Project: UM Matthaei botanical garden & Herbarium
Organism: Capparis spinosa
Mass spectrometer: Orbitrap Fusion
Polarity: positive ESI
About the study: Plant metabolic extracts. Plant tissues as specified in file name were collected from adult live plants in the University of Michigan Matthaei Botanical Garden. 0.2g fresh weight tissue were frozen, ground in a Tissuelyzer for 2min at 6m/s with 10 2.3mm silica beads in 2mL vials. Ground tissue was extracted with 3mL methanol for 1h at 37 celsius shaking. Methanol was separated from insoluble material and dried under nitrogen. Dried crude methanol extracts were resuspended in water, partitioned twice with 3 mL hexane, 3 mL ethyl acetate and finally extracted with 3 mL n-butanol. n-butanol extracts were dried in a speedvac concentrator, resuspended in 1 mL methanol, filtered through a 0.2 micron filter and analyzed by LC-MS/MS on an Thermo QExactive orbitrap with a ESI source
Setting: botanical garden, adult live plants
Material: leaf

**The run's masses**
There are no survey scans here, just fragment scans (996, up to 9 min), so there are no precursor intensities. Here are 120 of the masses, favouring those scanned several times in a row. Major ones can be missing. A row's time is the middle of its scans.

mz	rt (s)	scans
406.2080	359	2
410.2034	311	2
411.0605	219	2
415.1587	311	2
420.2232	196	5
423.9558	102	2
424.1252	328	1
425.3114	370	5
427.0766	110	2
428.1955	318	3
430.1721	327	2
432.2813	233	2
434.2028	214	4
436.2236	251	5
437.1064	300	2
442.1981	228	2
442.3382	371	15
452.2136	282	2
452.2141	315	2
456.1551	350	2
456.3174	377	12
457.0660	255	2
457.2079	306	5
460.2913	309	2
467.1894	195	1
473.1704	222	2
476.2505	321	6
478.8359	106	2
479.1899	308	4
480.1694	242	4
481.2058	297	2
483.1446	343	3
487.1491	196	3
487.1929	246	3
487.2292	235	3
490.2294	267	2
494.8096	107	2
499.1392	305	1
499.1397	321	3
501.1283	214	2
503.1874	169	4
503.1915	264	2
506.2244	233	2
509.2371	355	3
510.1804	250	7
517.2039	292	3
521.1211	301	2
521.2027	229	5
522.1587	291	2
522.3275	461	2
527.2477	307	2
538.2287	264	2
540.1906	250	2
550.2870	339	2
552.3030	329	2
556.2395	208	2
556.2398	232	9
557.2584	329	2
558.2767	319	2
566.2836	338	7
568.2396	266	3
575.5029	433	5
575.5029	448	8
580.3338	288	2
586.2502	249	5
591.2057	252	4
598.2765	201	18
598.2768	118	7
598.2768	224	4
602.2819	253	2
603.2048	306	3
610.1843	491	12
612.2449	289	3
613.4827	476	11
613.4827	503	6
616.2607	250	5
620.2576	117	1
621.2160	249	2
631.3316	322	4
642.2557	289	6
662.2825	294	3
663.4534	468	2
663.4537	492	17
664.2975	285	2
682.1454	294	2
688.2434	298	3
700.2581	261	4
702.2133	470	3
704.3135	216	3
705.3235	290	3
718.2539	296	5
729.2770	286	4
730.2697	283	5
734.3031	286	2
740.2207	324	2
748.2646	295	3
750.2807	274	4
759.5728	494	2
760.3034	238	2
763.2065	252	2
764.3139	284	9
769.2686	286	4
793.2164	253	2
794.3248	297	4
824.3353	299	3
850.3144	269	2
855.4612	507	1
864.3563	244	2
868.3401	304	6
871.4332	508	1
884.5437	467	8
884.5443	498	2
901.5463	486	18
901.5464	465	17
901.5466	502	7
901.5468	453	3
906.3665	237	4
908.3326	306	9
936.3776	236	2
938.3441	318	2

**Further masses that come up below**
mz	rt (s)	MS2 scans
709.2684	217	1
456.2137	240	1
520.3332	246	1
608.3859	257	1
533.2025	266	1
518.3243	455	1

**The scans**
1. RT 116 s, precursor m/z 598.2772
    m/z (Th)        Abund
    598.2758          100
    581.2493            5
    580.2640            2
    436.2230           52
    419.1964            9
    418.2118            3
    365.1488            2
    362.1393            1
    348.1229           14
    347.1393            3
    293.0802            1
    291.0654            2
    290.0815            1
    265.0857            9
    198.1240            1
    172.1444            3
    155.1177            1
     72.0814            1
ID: [M+H]+ of C31H39N3O9; a weak lead is O=C1C=Cc2ccc(OC3OC(CO)C(O)C(O)C3O)c(c2)Oc2ccc(cc2)C=CC(=O)NCCCNCCCCN1 or something close to it.
Peak assignments: 172.1444 = C8H18N3O+; 265.0857 = C17H13O3+; 347.1393 = C21H19N2O3+; 348.1229 = C21H18NO4+; 418.2118 = C25H28N3O3+ (loss of C6H12O6); 419.1964 = C25H27N2O4+ (loss of C6H13NO5); 436.2230 = C25H30N3O4+ (loss of C6H10O5); 581.2493 = C31H37N2O9+ (loss of NH3); 598.2758 = C31H40N3O9+ precursor
Candidates for C31H39N3O9 [M+H]+, with the chance of each: O=C1C=Cc2ccc(OC3OC(CO)C(O)C(O)C3O)c(c2)Oc2ccc(cc2)C=CC(=O)NCCCNCCCCN1: 28%; O=C1C=Cc2ccc(cc2)Oc2cc(ccc2OC2OC(CO)C(O)C(O)C2O)C=CC(=O)NCCCNCCCCN1 (in silico): 6%; none of these: 66%

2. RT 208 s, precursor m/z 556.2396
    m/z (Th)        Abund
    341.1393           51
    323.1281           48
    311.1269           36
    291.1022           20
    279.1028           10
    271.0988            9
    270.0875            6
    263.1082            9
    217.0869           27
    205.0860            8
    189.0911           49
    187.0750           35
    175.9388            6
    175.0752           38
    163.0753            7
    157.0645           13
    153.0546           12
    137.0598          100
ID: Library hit: OC1C(O)C(CO)OC(Oc2ccc(C3OCC(C(O)c4ccc(O)c(OC)c4)C3CO)cc2OC)C1O; C26H34O12; [M+NH4]+. Stereochemistry is not determined.
Peak assignments: 137.0598 = C8H9O2+; 153.0546 = C8H9O3+; 157.0645 = C11H9O+; 163.0753 = C10H11O2+; 175.0752 = C11H11O2+; 187.0750 = C12H11O2+; 189.0911 = C12H13O2+; 205.0860 = C12H13O3+; 217.0869 = C13H13O3+; 279.1028 = C18H15O3+; 291.1022 = C19H15O3+

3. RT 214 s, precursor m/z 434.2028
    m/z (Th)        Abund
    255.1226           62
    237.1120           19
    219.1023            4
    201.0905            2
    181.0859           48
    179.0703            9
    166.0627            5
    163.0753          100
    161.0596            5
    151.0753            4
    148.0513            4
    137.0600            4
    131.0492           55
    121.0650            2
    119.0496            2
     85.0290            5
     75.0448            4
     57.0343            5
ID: [M+NH4]+ of C19H28O10; a weak lead is COc1cc(C=CCO)ccc1OC(CO)COC1OC(CO)C(O)C(O)C1O or something close to it.
Peak assignments: 57.0343 = C3H5O+; 75.0448 = C3H7O2+; 85.0290 = C4H5O2+; 131.0492 = C9H7O+; 137.0600 = C8H9O2+; 161.0596 = C10H9O2+; 163.0753 = C10H11O2+; 179.0703 = C10H11O3+; 181.0859 = C10H13O3+; 237.1120 = C13H17O4+ (loss of C6H15NO6); 255.1226 = C13H19O5+ (loss of C6H13NO5)
Candidates for C19H28O10 [M+NH4]+, with the chance of each: COc1cc(C=CCO)ccc1OC(CO)COC1OC(CO)C(O)C(O)C1O: 28%; COc1cc(C=CCOC(CO)COC2OC(CO)C(O)C(O)C2O)ccc1O: 13%; none of these: 59%

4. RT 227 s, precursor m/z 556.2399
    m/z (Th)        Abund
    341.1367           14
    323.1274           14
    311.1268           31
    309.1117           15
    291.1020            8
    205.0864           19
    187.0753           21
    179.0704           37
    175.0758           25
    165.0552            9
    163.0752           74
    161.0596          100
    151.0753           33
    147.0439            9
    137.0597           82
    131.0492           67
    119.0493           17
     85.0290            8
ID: [M+NH4]+ of C26H34O12; a weak lead is COc1cc(C(OC2OC(CO)C(O)C(O)C2O)C(CO)Oc2ccc(C=CCO)cc2OC)ccc1O or something close to it.
Peak assignments: 85.0290 = C4H5O2+; 119.0493 = C8H7O+; 131.0492 = C9H7O+; 137.0597 = C8H9O2+; 147.0439 = C9H7O2+; 151.0753 = C9H11O2+; 161.0596 = C10H9O2+; 163.0752 = C10H11O2+; 165.0552 = C9H9O3+; 175.0758 = C11H11O2+; 179.0704 = C10H11O3+; 187.0753 = C12H11O2+; 205.0864 = C12H13O3+; 291.1020 = C19H15O3+

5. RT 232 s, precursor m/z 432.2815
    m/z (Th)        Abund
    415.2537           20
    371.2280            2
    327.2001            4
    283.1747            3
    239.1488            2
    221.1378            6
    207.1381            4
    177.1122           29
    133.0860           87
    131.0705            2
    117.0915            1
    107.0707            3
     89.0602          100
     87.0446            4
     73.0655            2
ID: Likely Nonaethylene glycol, OCCOCCOCCOCCOCCOCCOCCOCCOCCO (C18H38O10, [M+NH4]+). Class: Organooxygen compounds.
Peak assignments: 87.0446 = C4H7O2+; 89.0602 = C4H9O2+ from *CCOCCO; 133.0860 = C6H13O3+ from *CCOCCOCCO; 177.1122 = C8H17O4+ from *CCOCCOCCOCCO; 221.1378 = C10H21O5+ from *CCOCCOCCOCCOCCO; 415.2537 = C18H39O10+ (loss of NH3)
Candidates for C18H38O10 [M+NH4]+, with the chance of each: Nonaethylene glycol, OCCOCCOCCOCCOCCOCCOCCOCCOCCO: 88%; none of these: 12%

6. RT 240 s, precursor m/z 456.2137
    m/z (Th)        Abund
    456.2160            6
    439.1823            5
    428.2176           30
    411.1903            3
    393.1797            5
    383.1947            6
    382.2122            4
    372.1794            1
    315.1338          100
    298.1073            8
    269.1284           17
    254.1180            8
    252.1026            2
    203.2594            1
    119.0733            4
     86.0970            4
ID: [M+H]+ of C24H29N3O6; a weak lead is Renieramide, CC(C)CC1NC(=O)C(N)Cc2ccc(O)c(c2)Oc2ccc(cc2)CC(C(=O)O)NC1=O or something close to it. Class: Carboxylic acids and derivatives.
Peak assignments: 86.0970 = C5H12N+; 254.1180 = C16H16NO2+; 269.1284 = C16H17N2O2+ (loss of C8H13NO4); 298.1073 = C17H16NO4+ (loss of C7H14N2O2); 315.1338 = C17H19N2O4+ (loss of C7H11NO2); 393.1797 = C23H25N2O4+ (loss of CH5NO2); 428.2176 = C23H30N3O5+ (loss of CO); 456.2160 = C24H30N3O6+ precursor

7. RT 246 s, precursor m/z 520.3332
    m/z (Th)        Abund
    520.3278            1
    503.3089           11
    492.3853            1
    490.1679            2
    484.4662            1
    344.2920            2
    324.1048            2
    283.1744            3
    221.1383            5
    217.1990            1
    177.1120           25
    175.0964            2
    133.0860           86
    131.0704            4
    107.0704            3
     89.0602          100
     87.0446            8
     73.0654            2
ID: Putatively undecaethylene glycol (C22H46O12, [M+NH4]+): OCCOCCOCCOCCOCCOCCOCCOCCOCCOCCOCCO.
Peak assignments: 73.0654 = C4H9O+; 87.0446 = C4H7O2+; 89.0602 = C4H9O2+ from *CCOCCO; 131.0704 = C6H11O3+; 133.0860 = C6H13O3+ from *CCOCCOCCO; 175.0964 = C8H15O4+; 177.1120 = C8H17O4+ from *CCOCCOCCOCCO; 221.1383 = C10H21O5+ from *CCOCCOCCOCCOCCO; 520.3278 = C22H50NO12+ precursor

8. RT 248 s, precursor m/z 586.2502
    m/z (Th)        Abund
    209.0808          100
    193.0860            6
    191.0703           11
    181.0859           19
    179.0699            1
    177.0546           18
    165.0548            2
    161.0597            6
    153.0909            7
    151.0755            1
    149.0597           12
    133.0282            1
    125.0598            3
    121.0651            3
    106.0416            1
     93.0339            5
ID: [M+NH4]+ of C27H36O13; a weak lead is Citrusin B, COc1cc(C(O)C(CO)Oc2c(OC)cc(C=CCO)cc2OC)ccc1OC1OC(CO)C(O)C(O)C1O or something close to it.
Peak assignments: 93.0339 = C6H5O+; 149.0597 = C9H9O2+; 153.0909 = C9H13O2+; 161.0597 = C10H9O2+; 177.0546 = C10H9O3+; 181.0859 = C10H13O3+; 191.0703 = C11H11O3+; 193.0860 = C11H13O3+; 209.0808 = C11H13O4+
Candidates for C27H36O13 [M+NH4]+, with the chance of each: Citrusin B, COc1cc(C(O)C(CO)Oc2c(OC)cc(C=CCO)cc2OC)ccc1OC1OC(CO)C(O)C(O)C1O: 30%; Guaiacylglycerol beta-sinapyl ether 7-O-glucoside, COc1cc(C(OC2OC(CO)C(O)C(O)C2O)C(CO)Oc2c(OC)cc(C=CCO)cc2OC)ccc1O: 11%; COc1cc(C(O)C(CO)Oc2c(OC)cc(C=CCOC3OC(CO)C(O)C(O)C3O)cc2OC)ccc1O: 3%; none of these: 56%

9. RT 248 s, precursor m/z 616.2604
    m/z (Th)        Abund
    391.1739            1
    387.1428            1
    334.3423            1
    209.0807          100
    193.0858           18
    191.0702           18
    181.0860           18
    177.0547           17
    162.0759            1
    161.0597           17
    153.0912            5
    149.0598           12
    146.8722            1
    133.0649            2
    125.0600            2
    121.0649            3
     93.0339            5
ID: [M+NH4]+ of C28H38O14; a weak lead is COc1cc(C=CCO)cc(OC)c1OC(CO)C(O)c1cc(OC)c(OC2OC(CO)C(O)C(O)C2O)c(OC)c1 or something close to it.
Peak assignments: 93.0339 = C6H5O+; 149.0598 = C9H9O2+; 153.0912 = C9H13O2+; 161.0597 = C10H9O2+; 177.0547 = C10H9O3+; 181.0860 = C10H13O3+; 191.0702 = C11H11O3+; 193.0858 = C11H13O3+; 209.0807 = C11H13O4+
Candidates for C28H38O14 [M+NH4]+, with the chance of each: COc1cc(C=CCO)cc(OC)c1OC(CO)C(O)c1cc(OC)c(OC2OC(CO)C(O)C(O)C2O)c(OC)c1: 11%; COc1cc(C(O)C(COC2OC(CO)C(O)C(O)C2O)Oc2c(OC)cc(C=CCO)cc2OC)cc(OC)c1O: 9%; COc1cc(C(O)C(CO)Oc2c(OC)cc(C=CCOC3OC(CO)C(O)C(O)C3O)cc2OC)cc(OC)c1O: 4%; COc1cc(C(O)C(COC2C(O)OC(CO)C(O)C2O)Oc2c(OC)cc(C=CCO)cc2OC)cc(OC)c1O: 3%; none of these: 73%

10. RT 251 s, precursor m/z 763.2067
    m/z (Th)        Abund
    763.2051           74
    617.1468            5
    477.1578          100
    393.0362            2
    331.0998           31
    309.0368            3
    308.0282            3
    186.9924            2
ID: Clitorin, CC1OC(OCC2OC(Oc3c(-c4ccc(O)cc4)oc4cc(O)cc(O)c4c3=O)C(OC3OC(C)C(O)C(O)C3O)C(O)C2O)C(O)C(O)C1O or a close isomer (C33H40O19, [M+Na]+).
Peak assignments: 331.0998 = C12H20NaO9+; 477.1578 = C18H30NaO13+; 617.1468 = C27H30NaO15+ (loss of C6H10O4); 763.2051 = C33H40NaO19+ precursor
Candidates for C33H40O19 [M+Na]+, with the chance of each: Clitorin, CC1OC(OCC2OC(Oc3c(-c4ccc(O)cc4)oc4cc(O)cc(O)c4c3=O)C(OC3OC(C)C(O)C(O)C3O)C(O)C2O)C(O)C(O)C1O: 22%; CC1OC(OCC2OC(Oc3c(-c4ccc(O)cc4)oc4cc(O)cc(O)c4c3=O)C(O)C(OC3OC(C)C(O)C(O)C3O)C2O)C(O)C(O)C1O: 9%; none of these: 69%

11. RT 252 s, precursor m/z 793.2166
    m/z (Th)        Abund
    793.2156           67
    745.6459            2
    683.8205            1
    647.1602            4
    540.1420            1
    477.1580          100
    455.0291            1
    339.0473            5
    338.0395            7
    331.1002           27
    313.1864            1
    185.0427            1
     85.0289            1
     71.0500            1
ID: Typhaneoside, COc1cc(-c2oc3cc(O)cc(O)c3c(=O)c2OC2OC(COC3OC(C)C(O)C(O)C3O)C(O)C(O)C2OC2OC(C)C(O)C(O)C2O)ccc1O or a close isomer (C34H42O20, [M+Na]+).
Peak assignments: 331.1002 = C12H20NaO9+; 339.0473 = C16H12NaO7+; 477.1580 = C18H30NaO13+; 793.2156 = C34H42NaO20+ precursor

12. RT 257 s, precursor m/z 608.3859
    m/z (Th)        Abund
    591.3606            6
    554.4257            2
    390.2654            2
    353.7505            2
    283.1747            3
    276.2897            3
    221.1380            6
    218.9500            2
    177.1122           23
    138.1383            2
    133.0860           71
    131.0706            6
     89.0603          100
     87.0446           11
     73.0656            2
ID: C26H54O14, [M+NH4]+: HO-PEG13-OH or an isomer (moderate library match). OCCOCCOCCOCCOCCOCCOCCOCCOCCOCCOCCOCCOCCO.
Peak assignments: 73.0656 = C4H9O+; 87.0446 = C4H7O2+; 89.0603 = C4H9O2+; 133.0860 = C6H13O3+; 177.1122 = C8H17O4+; 221.1380 = C10H21O5+

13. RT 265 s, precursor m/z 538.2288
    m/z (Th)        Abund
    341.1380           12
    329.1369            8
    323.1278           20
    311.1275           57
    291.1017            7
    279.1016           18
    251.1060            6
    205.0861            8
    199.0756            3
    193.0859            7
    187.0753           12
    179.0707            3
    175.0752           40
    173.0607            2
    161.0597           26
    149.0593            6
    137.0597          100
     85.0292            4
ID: Tentative: Dehydrodiconiferyl alcohol 4-O-beta-D-glucopyranoside (C26H32O11, [M+NH4]+), C(=Cc1cc(OC)c2c(c1)C(CO)C(c1ccc(OC3OC(CO)C(O)C(O)C3O)c(OC)c1)O2)CO, or a close isomer.
Peak assignments: 85.0292 = C4H5O2+; 137.0597 = C8H9O2+; 149.0593 = C9H9O2+; 161.0597 = C10H9O2+; 173.0607 = C11H9O2+; 175.0752 = C11H11O2+; 187.0753 = C12H11O2+; 193.0859 = C11H13O3+; 199.0756 = C13H11O2+; 205.0861 = C12H13O3+; 251.1060 = C17H15O2+; 279.1016 = C18H15O3+; 291.1017 = C19H15O3+; 311.1275 = C19H19O4+; 341.1380 = C20H21O5+ (loss of C6H15NO6)

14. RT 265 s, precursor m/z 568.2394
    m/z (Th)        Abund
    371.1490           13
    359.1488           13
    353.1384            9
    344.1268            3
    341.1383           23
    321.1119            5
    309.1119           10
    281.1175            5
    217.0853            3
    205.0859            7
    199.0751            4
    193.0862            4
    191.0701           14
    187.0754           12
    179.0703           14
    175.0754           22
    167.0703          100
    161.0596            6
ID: [M+NH4]+ of C27H34O12; a weak lead is Scorzonoside, COc1cc(C2Oc3c(OC)cc(C=CCO)cc3C2CO)cc(OC)c1OC1OC(CO)C(O)C(O)C1O or something close to it.
Peak assignments: 161.0596 = C10H9O2+; 167.0703 = C9H11O3+; 175.0754 = C11H11O2+; 179.0703 = C10H11O3+; 187.0754 = C12H11O2+; 191.0701 = C11H11O3+; 193.0862 = C11H13O3+; 199.0751 = C13H11O2+; 205.0859 = C12H13O3+; 281.1175 = C18H17O3+; 309.1119 = C19H17O4+; 341.1383 = C20H21O5+; 359.1488 = C20H23O6+; 371.1490 = C21H23O6+ (loss of C6H15NO6)
Candidates for C27H34O12 [M+NH4]+, with the chance of each: Scorzonoside, COc1cc(C2Oc3c(OC)cc(C=CCO)cc3C2CO)cc(OC)c1OC1OC(CO)C(O)C(O)C1O: 13%; COc1cc(C2Oc3c(OC)cc(C=CCO)cc3C2COC2OC(CO)C(O)C(O)C2O)cc(OC)c1O: 4%; none of these: 83%

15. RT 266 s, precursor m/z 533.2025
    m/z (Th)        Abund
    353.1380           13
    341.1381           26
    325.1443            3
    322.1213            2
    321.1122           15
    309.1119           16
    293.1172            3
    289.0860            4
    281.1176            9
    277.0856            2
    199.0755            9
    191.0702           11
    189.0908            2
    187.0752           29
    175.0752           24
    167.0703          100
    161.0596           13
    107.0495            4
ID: Appears at about the same time as scan 14, and together they fit one molecule, C27H34O12, as [M+NH4]+ there and [M+H-H2O]+ here. Without that clue: [M+H-H2O]+ of C27H34O12; a weak lead is COc1cc(C2Oc3c(OC)cc(C=CCO)cc3C2COC2OC(CO)C(O)C(O)C2O)cc(OC)c1O or something close to it. Class: 2-arylbenzofuran flavonoids.
Peak assignments: 107.0495 = C7H7O+; 161.0596 = C10H9O2+; 167.0703 = C9H11O3+; 175.0752 = C11H11O2+; 187.0752 = C12H11O2+; 191.0702 = C11H11O3+; 199.0755 = C13H11O2+; 281.1176 = C18H17O3+; 289.0860 = C19H13O3+; 309.1119 = C19H17O4+; 321.1122 = C20H17O4+; 341.1381 = C20H21O5+ (loss of C7H12O6); 353.1380 = C21H21O5+ (loss of C6H12O6)

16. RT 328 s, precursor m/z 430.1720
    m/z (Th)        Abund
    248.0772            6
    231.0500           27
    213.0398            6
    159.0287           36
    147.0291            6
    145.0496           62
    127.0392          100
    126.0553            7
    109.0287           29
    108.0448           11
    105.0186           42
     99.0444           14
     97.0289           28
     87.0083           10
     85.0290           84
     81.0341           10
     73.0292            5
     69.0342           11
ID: [M+NH4]+ of C19H24O10; a weak lead is C=CCc1ccc(OC2OC(COC(=O)CC(=O)O)C(O)C(O)C2O)c(OC)c1 or something close to it.
Peak assignments: 69.0342 = C4H5O+; 73.0292 = C3H5O2+; 81.0341 = C5H5O+; 85.0290 = C4H5O2+; 87.0083 = C3H3O3+; 97.0289 = C5H5O2+; 99.0444 = C5H7O2+; 105.0186 = C3H5O4+; 109.0287 = C6H5O2+; 127.0392 = C6H7O3+; 145.0496 = C6H9O4+; 147.0291 = C5H7O5+; 159.0287 = C6H7O5+; 213.0398 = C9H9O6+; 231.0500 = C9H11O7+ (loss of C10H17NO3); 248.0772 = C9H14NO7+ (loss of C10H14O3)
Candidates for C19H24O10 [M+NH4]+, with the chance of each: C=CCc1ccc(OC2OC(COC(=O)CC(=O)O)C(O)C(O)C2O)c(OC)c1: 26%; none of these: 74%

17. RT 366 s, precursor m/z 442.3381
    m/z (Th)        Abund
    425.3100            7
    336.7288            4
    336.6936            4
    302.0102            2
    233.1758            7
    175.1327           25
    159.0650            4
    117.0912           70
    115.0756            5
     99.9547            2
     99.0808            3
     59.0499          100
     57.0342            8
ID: Likely PPG (7), CC(O)COC(C)COC(C)COC(C)COC(C)COC(C)COC(C)CO (C21H44O8, [M+NH4]+).
Peak assignments: 57.0342 = C3H5O+; 59.0499 = C3H7O+; 115.0756 = C6H11O2+; 117.0912 = C6H13O2+; 175.1327 = C9H19O3+; 233.1758 = C12H25O4+; 425.3100 = C21H45O8+ (loss of NH3)
Candidates for C21H44O8 [M+NH4]+, with the chance of each: PPG (7), CC(O)COC(C)COC(C)COC(C)COC(C)COC(C)COC(C)CO: 86%; CC(O)COCC(C)OCC(C)OCC(C)OCC(C)OCC(C)OCC(C)O: 3%; none of these: 11%

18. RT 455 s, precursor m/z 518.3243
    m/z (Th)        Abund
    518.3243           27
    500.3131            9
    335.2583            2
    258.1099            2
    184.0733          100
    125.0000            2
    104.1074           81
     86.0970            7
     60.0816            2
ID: lysophosphatidylcholine; LPC 18:3; C26H48NO7P; [M+H]+.
Peak assignments: 86.0970 = C5H12N+; 104.1074 = C5H14NO+; 184.0733 = C5H15NO4P+; 500.3131 = C26H47NO6P+ (loss of H2O); 518.3243 = C26H49NO7P+ precursor

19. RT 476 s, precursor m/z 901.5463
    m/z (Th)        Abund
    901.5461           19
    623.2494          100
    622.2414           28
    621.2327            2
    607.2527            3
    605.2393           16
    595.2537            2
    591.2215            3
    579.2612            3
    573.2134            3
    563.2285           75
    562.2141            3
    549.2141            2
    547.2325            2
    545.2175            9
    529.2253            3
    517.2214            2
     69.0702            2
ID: [M+H]+ of C55H72N4O7; a weak lead is C=CC1=C(C)C2=NC1=CC1=NC(=C(CC)C1=CO)C=c1[nH]c3c(c1C)C(=O)C(O)(C(=O)OC)C=3C1=NC(=C2)C(C)C1CCC(=O)OCC=C(C)CCCC(C)CCCC(C)CCCC(C)C or something close to it.
Peak assignments: 545.2175 = C33H29N4O4+; 563.2285 = C33H31N4O5+; 605.2393 = C35H33N4O6+; 622.2414 = C35H34N4O7+•; 623.2494 = C35H35N4O7+; 901.5461 = C55H73N4O7+ precursor

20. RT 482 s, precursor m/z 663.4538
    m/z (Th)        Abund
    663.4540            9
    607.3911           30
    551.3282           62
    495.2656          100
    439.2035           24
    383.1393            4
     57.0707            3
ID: Level 2: Tris(2,4-di-tert-butylphenyl)phosphate | C42H63O4P | [M+H]+ | CC(C)(C)c1ccc(OP(=O)(Oc2ccc(C(C)(C)C)cc2C(C)(C)C)Oc2ccc(C(C)(C)C)cc2C(C)(C)C)c(C(C)(C)C)c1.
Peak assignments: 439.2035 = C26H32O4P+; 495.2656 = C30H40O4P+ (loss of C12H24); 551.3282 = C34H48O4P+ (loss of C8H16); 607.3911 = C38H56O4P+ (loss of C4H8); 663.4540 = C42H64O4P+ precursor

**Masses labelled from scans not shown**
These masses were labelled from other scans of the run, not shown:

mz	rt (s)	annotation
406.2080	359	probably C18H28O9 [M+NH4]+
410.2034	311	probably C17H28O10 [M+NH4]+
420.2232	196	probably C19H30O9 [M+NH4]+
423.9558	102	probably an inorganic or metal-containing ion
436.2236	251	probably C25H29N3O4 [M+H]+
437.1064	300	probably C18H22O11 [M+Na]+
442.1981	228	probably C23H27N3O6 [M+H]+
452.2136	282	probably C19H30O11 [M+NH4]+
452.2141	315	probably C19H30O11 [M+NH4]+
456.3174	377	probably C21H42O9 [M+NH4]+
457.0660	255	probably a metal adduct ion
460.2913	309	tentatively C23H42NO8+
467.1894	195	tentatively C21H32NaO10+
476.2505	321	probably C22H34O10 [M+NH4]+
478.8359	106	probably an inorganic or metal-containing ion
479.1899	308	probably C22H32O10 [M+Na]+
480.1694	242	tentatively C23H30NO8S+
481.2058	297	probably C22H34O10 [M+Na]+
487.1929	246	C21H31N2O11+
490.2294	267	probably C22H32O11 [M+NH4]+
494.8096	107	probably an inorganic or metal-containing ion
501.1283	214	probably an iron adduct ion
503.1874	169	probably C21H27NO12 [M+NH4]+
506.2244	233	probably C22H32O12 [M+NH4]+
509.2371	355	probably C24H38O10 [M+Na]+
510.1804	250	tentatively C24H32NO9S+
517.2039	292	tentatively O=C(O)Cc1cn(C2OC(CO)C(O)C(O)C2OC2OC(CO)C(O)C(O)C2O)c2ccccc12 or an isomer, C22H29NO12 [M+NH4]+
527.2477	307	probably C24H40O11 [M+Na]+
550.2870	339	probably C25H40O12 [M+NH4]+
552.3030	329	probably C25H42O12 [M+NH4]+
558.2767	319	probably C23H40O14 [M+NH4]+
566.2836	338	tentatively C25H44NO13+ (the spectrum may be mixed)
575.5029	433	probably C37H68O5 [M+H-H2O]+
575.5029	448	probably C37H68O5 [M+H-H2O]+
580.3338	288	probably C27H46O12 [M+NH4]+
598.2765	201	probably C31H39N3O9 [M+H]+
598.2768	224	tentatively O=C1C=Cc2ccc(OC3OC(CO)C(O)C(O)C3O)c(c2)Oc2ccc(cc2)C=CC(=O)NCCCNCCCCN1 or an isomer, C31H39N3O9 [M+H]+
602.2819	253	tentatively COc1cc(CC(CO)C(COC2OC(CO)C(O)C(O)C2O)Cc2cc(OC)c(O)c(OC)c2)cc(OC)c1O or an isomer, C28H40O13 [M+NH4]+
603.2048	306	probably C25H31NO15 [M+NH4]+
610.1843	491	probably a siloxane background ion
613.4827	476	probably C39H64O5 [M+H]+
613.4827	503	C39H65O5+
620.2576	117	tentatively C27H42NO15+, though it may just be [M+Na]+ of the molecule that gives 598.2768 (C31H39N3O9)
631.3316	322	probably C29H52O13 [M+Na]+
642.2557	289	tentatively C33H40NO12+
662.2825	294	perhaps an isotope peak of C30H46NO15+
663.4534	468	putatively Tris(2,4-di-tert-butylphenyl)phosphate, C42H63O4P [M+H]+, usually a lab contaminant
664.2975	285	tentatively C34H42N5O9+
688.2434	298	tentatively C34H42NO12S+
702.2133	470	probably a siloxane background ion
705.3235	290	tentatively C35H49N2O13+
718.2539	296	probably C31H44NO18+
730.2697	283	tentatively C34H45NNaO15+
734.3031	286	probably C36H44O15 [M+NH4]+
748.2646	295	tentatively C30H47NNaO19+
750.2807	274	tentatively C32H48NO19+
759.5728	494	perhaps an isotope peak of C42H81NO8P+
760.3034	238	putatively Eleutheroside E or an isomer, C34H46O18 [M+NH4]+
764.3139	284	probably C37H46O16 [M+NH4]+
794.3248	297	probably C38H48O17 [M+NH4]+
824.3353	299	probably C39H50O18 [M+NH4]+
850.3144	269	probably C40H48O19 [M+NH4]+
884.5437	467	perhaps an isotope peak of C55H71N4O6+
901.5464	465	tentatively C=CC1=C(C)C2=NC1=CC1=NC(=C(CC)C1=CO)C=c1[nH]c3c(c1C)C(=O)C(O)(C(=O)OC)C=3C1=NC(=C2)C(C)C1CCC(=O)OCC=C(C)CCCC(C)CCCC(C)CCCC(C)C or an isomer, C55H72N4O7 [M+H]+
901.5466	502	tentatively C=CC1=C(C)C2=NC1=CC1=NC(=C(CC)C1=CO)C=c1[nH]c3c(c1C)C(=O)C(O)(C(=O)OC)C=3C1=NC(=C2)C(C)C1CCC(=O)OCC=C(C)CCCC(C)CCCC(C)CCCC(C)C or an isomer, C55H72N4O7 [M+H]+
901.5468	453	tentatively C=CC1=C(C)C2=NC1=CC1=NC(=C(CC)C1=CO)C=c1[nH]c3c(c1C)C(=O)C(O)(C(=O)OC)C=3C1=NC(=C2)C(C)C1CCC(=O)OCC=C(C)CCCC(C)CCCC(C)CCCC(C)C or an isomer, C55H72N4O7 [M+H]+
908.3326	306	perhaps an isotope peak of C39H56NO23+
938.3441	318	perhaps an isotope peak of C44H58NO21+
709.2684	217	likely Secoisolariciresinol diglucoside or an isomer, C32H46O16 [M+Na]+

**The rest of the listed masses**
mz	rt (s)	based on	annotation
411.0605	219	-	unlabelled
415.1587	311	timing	probably [M+Na]+ of the molecule that gives 410.2034 (C17H28O10)
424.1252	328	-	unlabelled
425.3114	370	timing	probably [M+H]+ of the molecule that gives 442.3382 (likely PPG (7)), usually a lab contaminant
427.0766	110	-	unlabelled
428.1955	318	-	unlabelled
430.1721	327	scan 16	tentatively C=CCc1ccc(OC2OC(COC(=O)CC(=O)O)C(O)C(O)C2O)c(OC)c1 or an isomer, C19H24O10 [M+NH4]+
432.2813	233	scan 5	likely Nonaethylene glycol, C18H38O10 [M+NH4]+, usually a lab contaminant
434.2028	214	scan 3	tentatively COc1cc(C=CCO)ccc1OC(CO)COC1OC(CO)C(O)C(O)C1O or an isomer, C19H28O10 [M+NH4]+
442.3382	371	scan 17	likely PPG (7), C21H44O8 [M+NH4]+, usually a lab contaminant
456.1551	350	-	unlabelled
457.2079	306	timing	probably [M+H]+ of the molecule that gives 479.1899 (C22H32O10)
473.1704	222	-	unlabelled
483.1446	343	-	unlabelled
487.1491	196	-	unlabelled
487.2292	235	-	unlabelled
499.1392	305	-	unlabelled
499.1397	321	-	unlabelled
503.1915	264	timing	probably [M+H-H2O]+ of the molecule that gives 538.2287 (C26H32O11)
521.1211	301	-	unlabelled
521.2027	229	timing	probably [M+H-H2O]+ of the molecule that gives 556.2398 (C26H34O12)
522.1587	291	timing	probably [M+Na]+ of the molecule that gives 517.2039 (C22H29NO12)
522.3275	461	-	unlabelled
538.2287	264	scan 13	tentatively Dehydrodiconiferyl alcohol 4-O-beta-D-glucopyranoside or an isomer, C26H32O11 [M+NH4]+
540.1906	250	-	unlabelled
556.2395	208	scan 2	putatively COc1cc(C(O)C2COC(c3ccc(OC4OC(CO)C(O)C(O)C4O)c(OC)c3)C2CO)ccc1O or an isomer, C26H34O12 [M+NH4]+
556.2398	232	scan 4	tentatively COc1cc(C(OC2OC(CO)C(O)C(O)C2O)C(CO)Oc2ccc(C=CCO)cc2OC)ccc1O or an isomer, C26H34O12 [M+NH4]+
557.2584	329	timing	probably [M+Na]+ of the molecule that gives 552.3030 (C25H42O12)
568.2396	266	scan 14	tentatively Scorzonoside or an isomer, C27H34O12 [M+NH4]+
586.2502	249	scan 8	tentatively Citrusin B or an isomer, C27H36O13 [M+NH4]+
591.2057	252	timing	probably [M+Na]+ of the molecule that gives 586.2502 (tentatively Citrusin B or an isomer)
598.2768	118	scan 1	tentatively O=C1C=Cc2ccc(OC3OC(CO)C(O)C(O)C3O)c(c2)Oc2ccc(cc2)C=CC(=O)NCCCNCCCCN1 or an isomer, C31H39N3O9 [M+H]+
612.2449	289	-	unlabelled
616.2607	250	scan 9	tentatively COc1cc(C=CCO)cc(OC)c1OC(CO)C(O)c1cc(OC)c(OC2OC(CO)C(O)C(O)C2O)c(OC)c1 or an isomer, C28H38O14 [M+NH4]+
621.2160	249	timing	probably [M+Na]+ of the molecule that gives 616.2607 (C28H38O14)
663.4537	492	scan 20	putatively Tris(2,4-di-tert-butylphenyl)phosphate, C42H63O4P [M+H]+, usually a lab contaminant
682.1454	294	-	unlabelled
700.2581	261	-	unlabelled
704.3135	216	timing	probably [M+NH4]+ of the molecule that gives 709.2684 (likely Secoisolariciresinol diglucoside or an isomer)
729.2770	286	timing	probably [M+H-H2O]+ of the molecule that gives 764.3139 (C37H46O16)
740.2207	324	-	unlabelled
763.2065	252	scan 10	Clitorin or an isomer, C33H40O19 [M+Na]+
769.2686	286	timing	probably [M+Na]+ of the molecule that gives 764.3139 (C37H46O16)
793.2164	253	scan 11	Typhaneoside or an isomer, C34H42O20 [M+Na]+
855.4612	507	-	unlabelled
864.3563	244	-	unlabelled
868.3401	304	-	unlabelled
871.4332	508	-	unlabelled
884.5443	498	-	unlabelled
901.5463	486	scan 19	tentatively C=CC1=C(C)C2=NC1=CC1=NC(=C(CC)C1=CO)C=c1[nH]c3c(c1C)C(=O)C(O)(C(=O)OC)C=3C1=NC(=C2)C(C)C1CCC(=O)OCC=C(C)CCCC(C)CCCC(C)CCCC(C)C or an isomer, C55H72N4O7 [M+H]+
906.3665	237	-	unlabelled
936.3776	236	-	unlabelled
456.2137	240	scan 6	tentatively Renieramide or an isomer, C24H29N3O6 [M+H]+
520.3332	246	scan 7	putatively undecaethylene glycol, C22H46O12 [M+NH4]+, usually a lab contaminant
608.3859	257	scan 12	tentatively HO-PEG13-OH or an isomer, C26H54O14 [M+NH4]+, usually a lab contaminant
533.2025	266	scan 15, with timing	tentatively COc1cc(C2Oc3c(OC)cc(C=CCO)cc3C2COC2OC(CO)C(O)C(O)C2O)cc(OC)c1O or an isomer, C27H34O12 [M+H-H2O]+, though it may just be [M+H-H2O]+ of the molecule that gives 568.2396 (tentatively Scorzonoside or an isomer)
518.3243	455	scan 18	LPC 18:3, C26H48NO7P [M+H]+

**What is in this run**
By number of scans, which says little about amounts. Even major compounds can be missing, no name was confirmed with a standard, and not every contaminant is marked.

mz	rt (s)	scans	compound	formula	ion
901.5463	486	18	tentatively C=CC1=C(C)C2=NC1=CC1=NC(=C(CC)C1=CO)C=c1[nH]c3c(c1C)C(=O)C(O)(C(=O)OC)C=3C1=NC(=C2)C(C)C1CCC(=O)OCC=C(C)CCCC(C)CCCC(C)CCCC(C)C or an isomer	C55H72N4O7	[M+H]+
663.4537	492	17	putatively Tris(2,4-di-tert-butylphenyl)phosphate, usually a lab contaminant	C42H63O4P	[M+H]+
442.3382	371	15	likely PPG (7), usually a lab contaminant	C21H44O8	[M+NH4]+
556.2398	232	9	tentatively COc1cc(C(OC2OC(CO)C(O)C(O)C2O)C(CO)Oc2ccc(C=CCO)cc2OC)ccc1O or an isomer	C26H34O12	[M+NH4]+
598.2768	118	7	tentatively O=C1C=Cc2ccc(OC3OC(CO)C(O)C(O)C3O)c(c2)Oc2ccc(cc2)C=CC(=O)NCCCNCCCCN1 or an isomer	C31H39N3O9	[M+H]+
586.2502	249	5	tentatively Citrusin B or an isomer	C27H36O13	[M+NH4]+
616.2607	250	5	tentatively COc1cc(C=CCO)cc(OC)c1OC(CO)C(O)c1cc(OC)c(OC2OC(CO)C(O)C(O)C2O)c(OC)c1 or an isomer	C28H38O14	[M+NH4]+
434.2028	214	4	tentatively COc1cc(C=CCO)ccc1OC(CO)COC1OC(CO)C(O)C(O)C1O or an isomer	C19H28O10	[M+NH4]+
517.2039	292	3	tentatively O=C(O)Cc1cn(C2OC(CO)C(O)C(O)C2OC2OC(CO)C(O)C(O)C2O)c2ccccc12 or an isomer	C22H29NO12	[M+NH4]+
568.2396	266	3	tentatively Scorzonoside or an isomer	C27H34O12	[M+NH4]+
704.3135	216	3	likely Secoisolariciresinol diglucoside or an isomer	C32H46O16	probably [M+NH4]+
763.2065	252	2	Clitorin or an isomer	C33H40O19	[M+Na]+
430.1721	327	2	tentatively C=CCc1ccc(OC2OC(COC(=O)CC(=O)O)C(O)C(O)C2O)c(OC)c1 or an isomer	C19H24O10	[M+NH4]+
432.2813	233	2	likely Nonaethylene glycol, usually a lab contaminant	C18H38O10	[M+NH4]+
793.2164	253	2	Typhaneoside or an isomer	C34H42O20	[M+Na]+
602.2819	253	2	tentatively COc1cc(CC(CO)C(COC2OC(CO)C(O)C(O)C2O)Cc2cc(OC)c(O)c(OC)c2)cc(OC)c1O or an isomer	C28H40O13	[M+NH4]+
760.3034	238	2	putatively Eleutheroside E or an isomer	C34H46O18	[M+NH4]+
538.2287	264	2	tentatively Dehydrodiconiferyl alcohol 4-O-beta-D-glucopyranoside or an isomer	C26H32O11	[M+NH4]+
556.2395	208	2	putatively COc1cc(C(O)C2COC(c3ccc(OC4OC(CO)C(O)C(O)C4O)c(OC)c3)C2CO)ccc1O or an isomer	C26H34O12	[M+NH4]+
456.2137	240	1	tentatively Renieramide or an isomer	C24H29N3O6	[M+H]+
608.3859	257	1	tentatively HO-PEG13-OH or an isomer, usually a lab contaminant	C26H54O14	[M+NH4]+
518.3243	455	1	LPC 18:3	C26H48NO7P	[M+H]+
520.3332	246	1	putatively undecaethylene glycol, usually a lab contaminant	C22H46O12	[M+NH4]+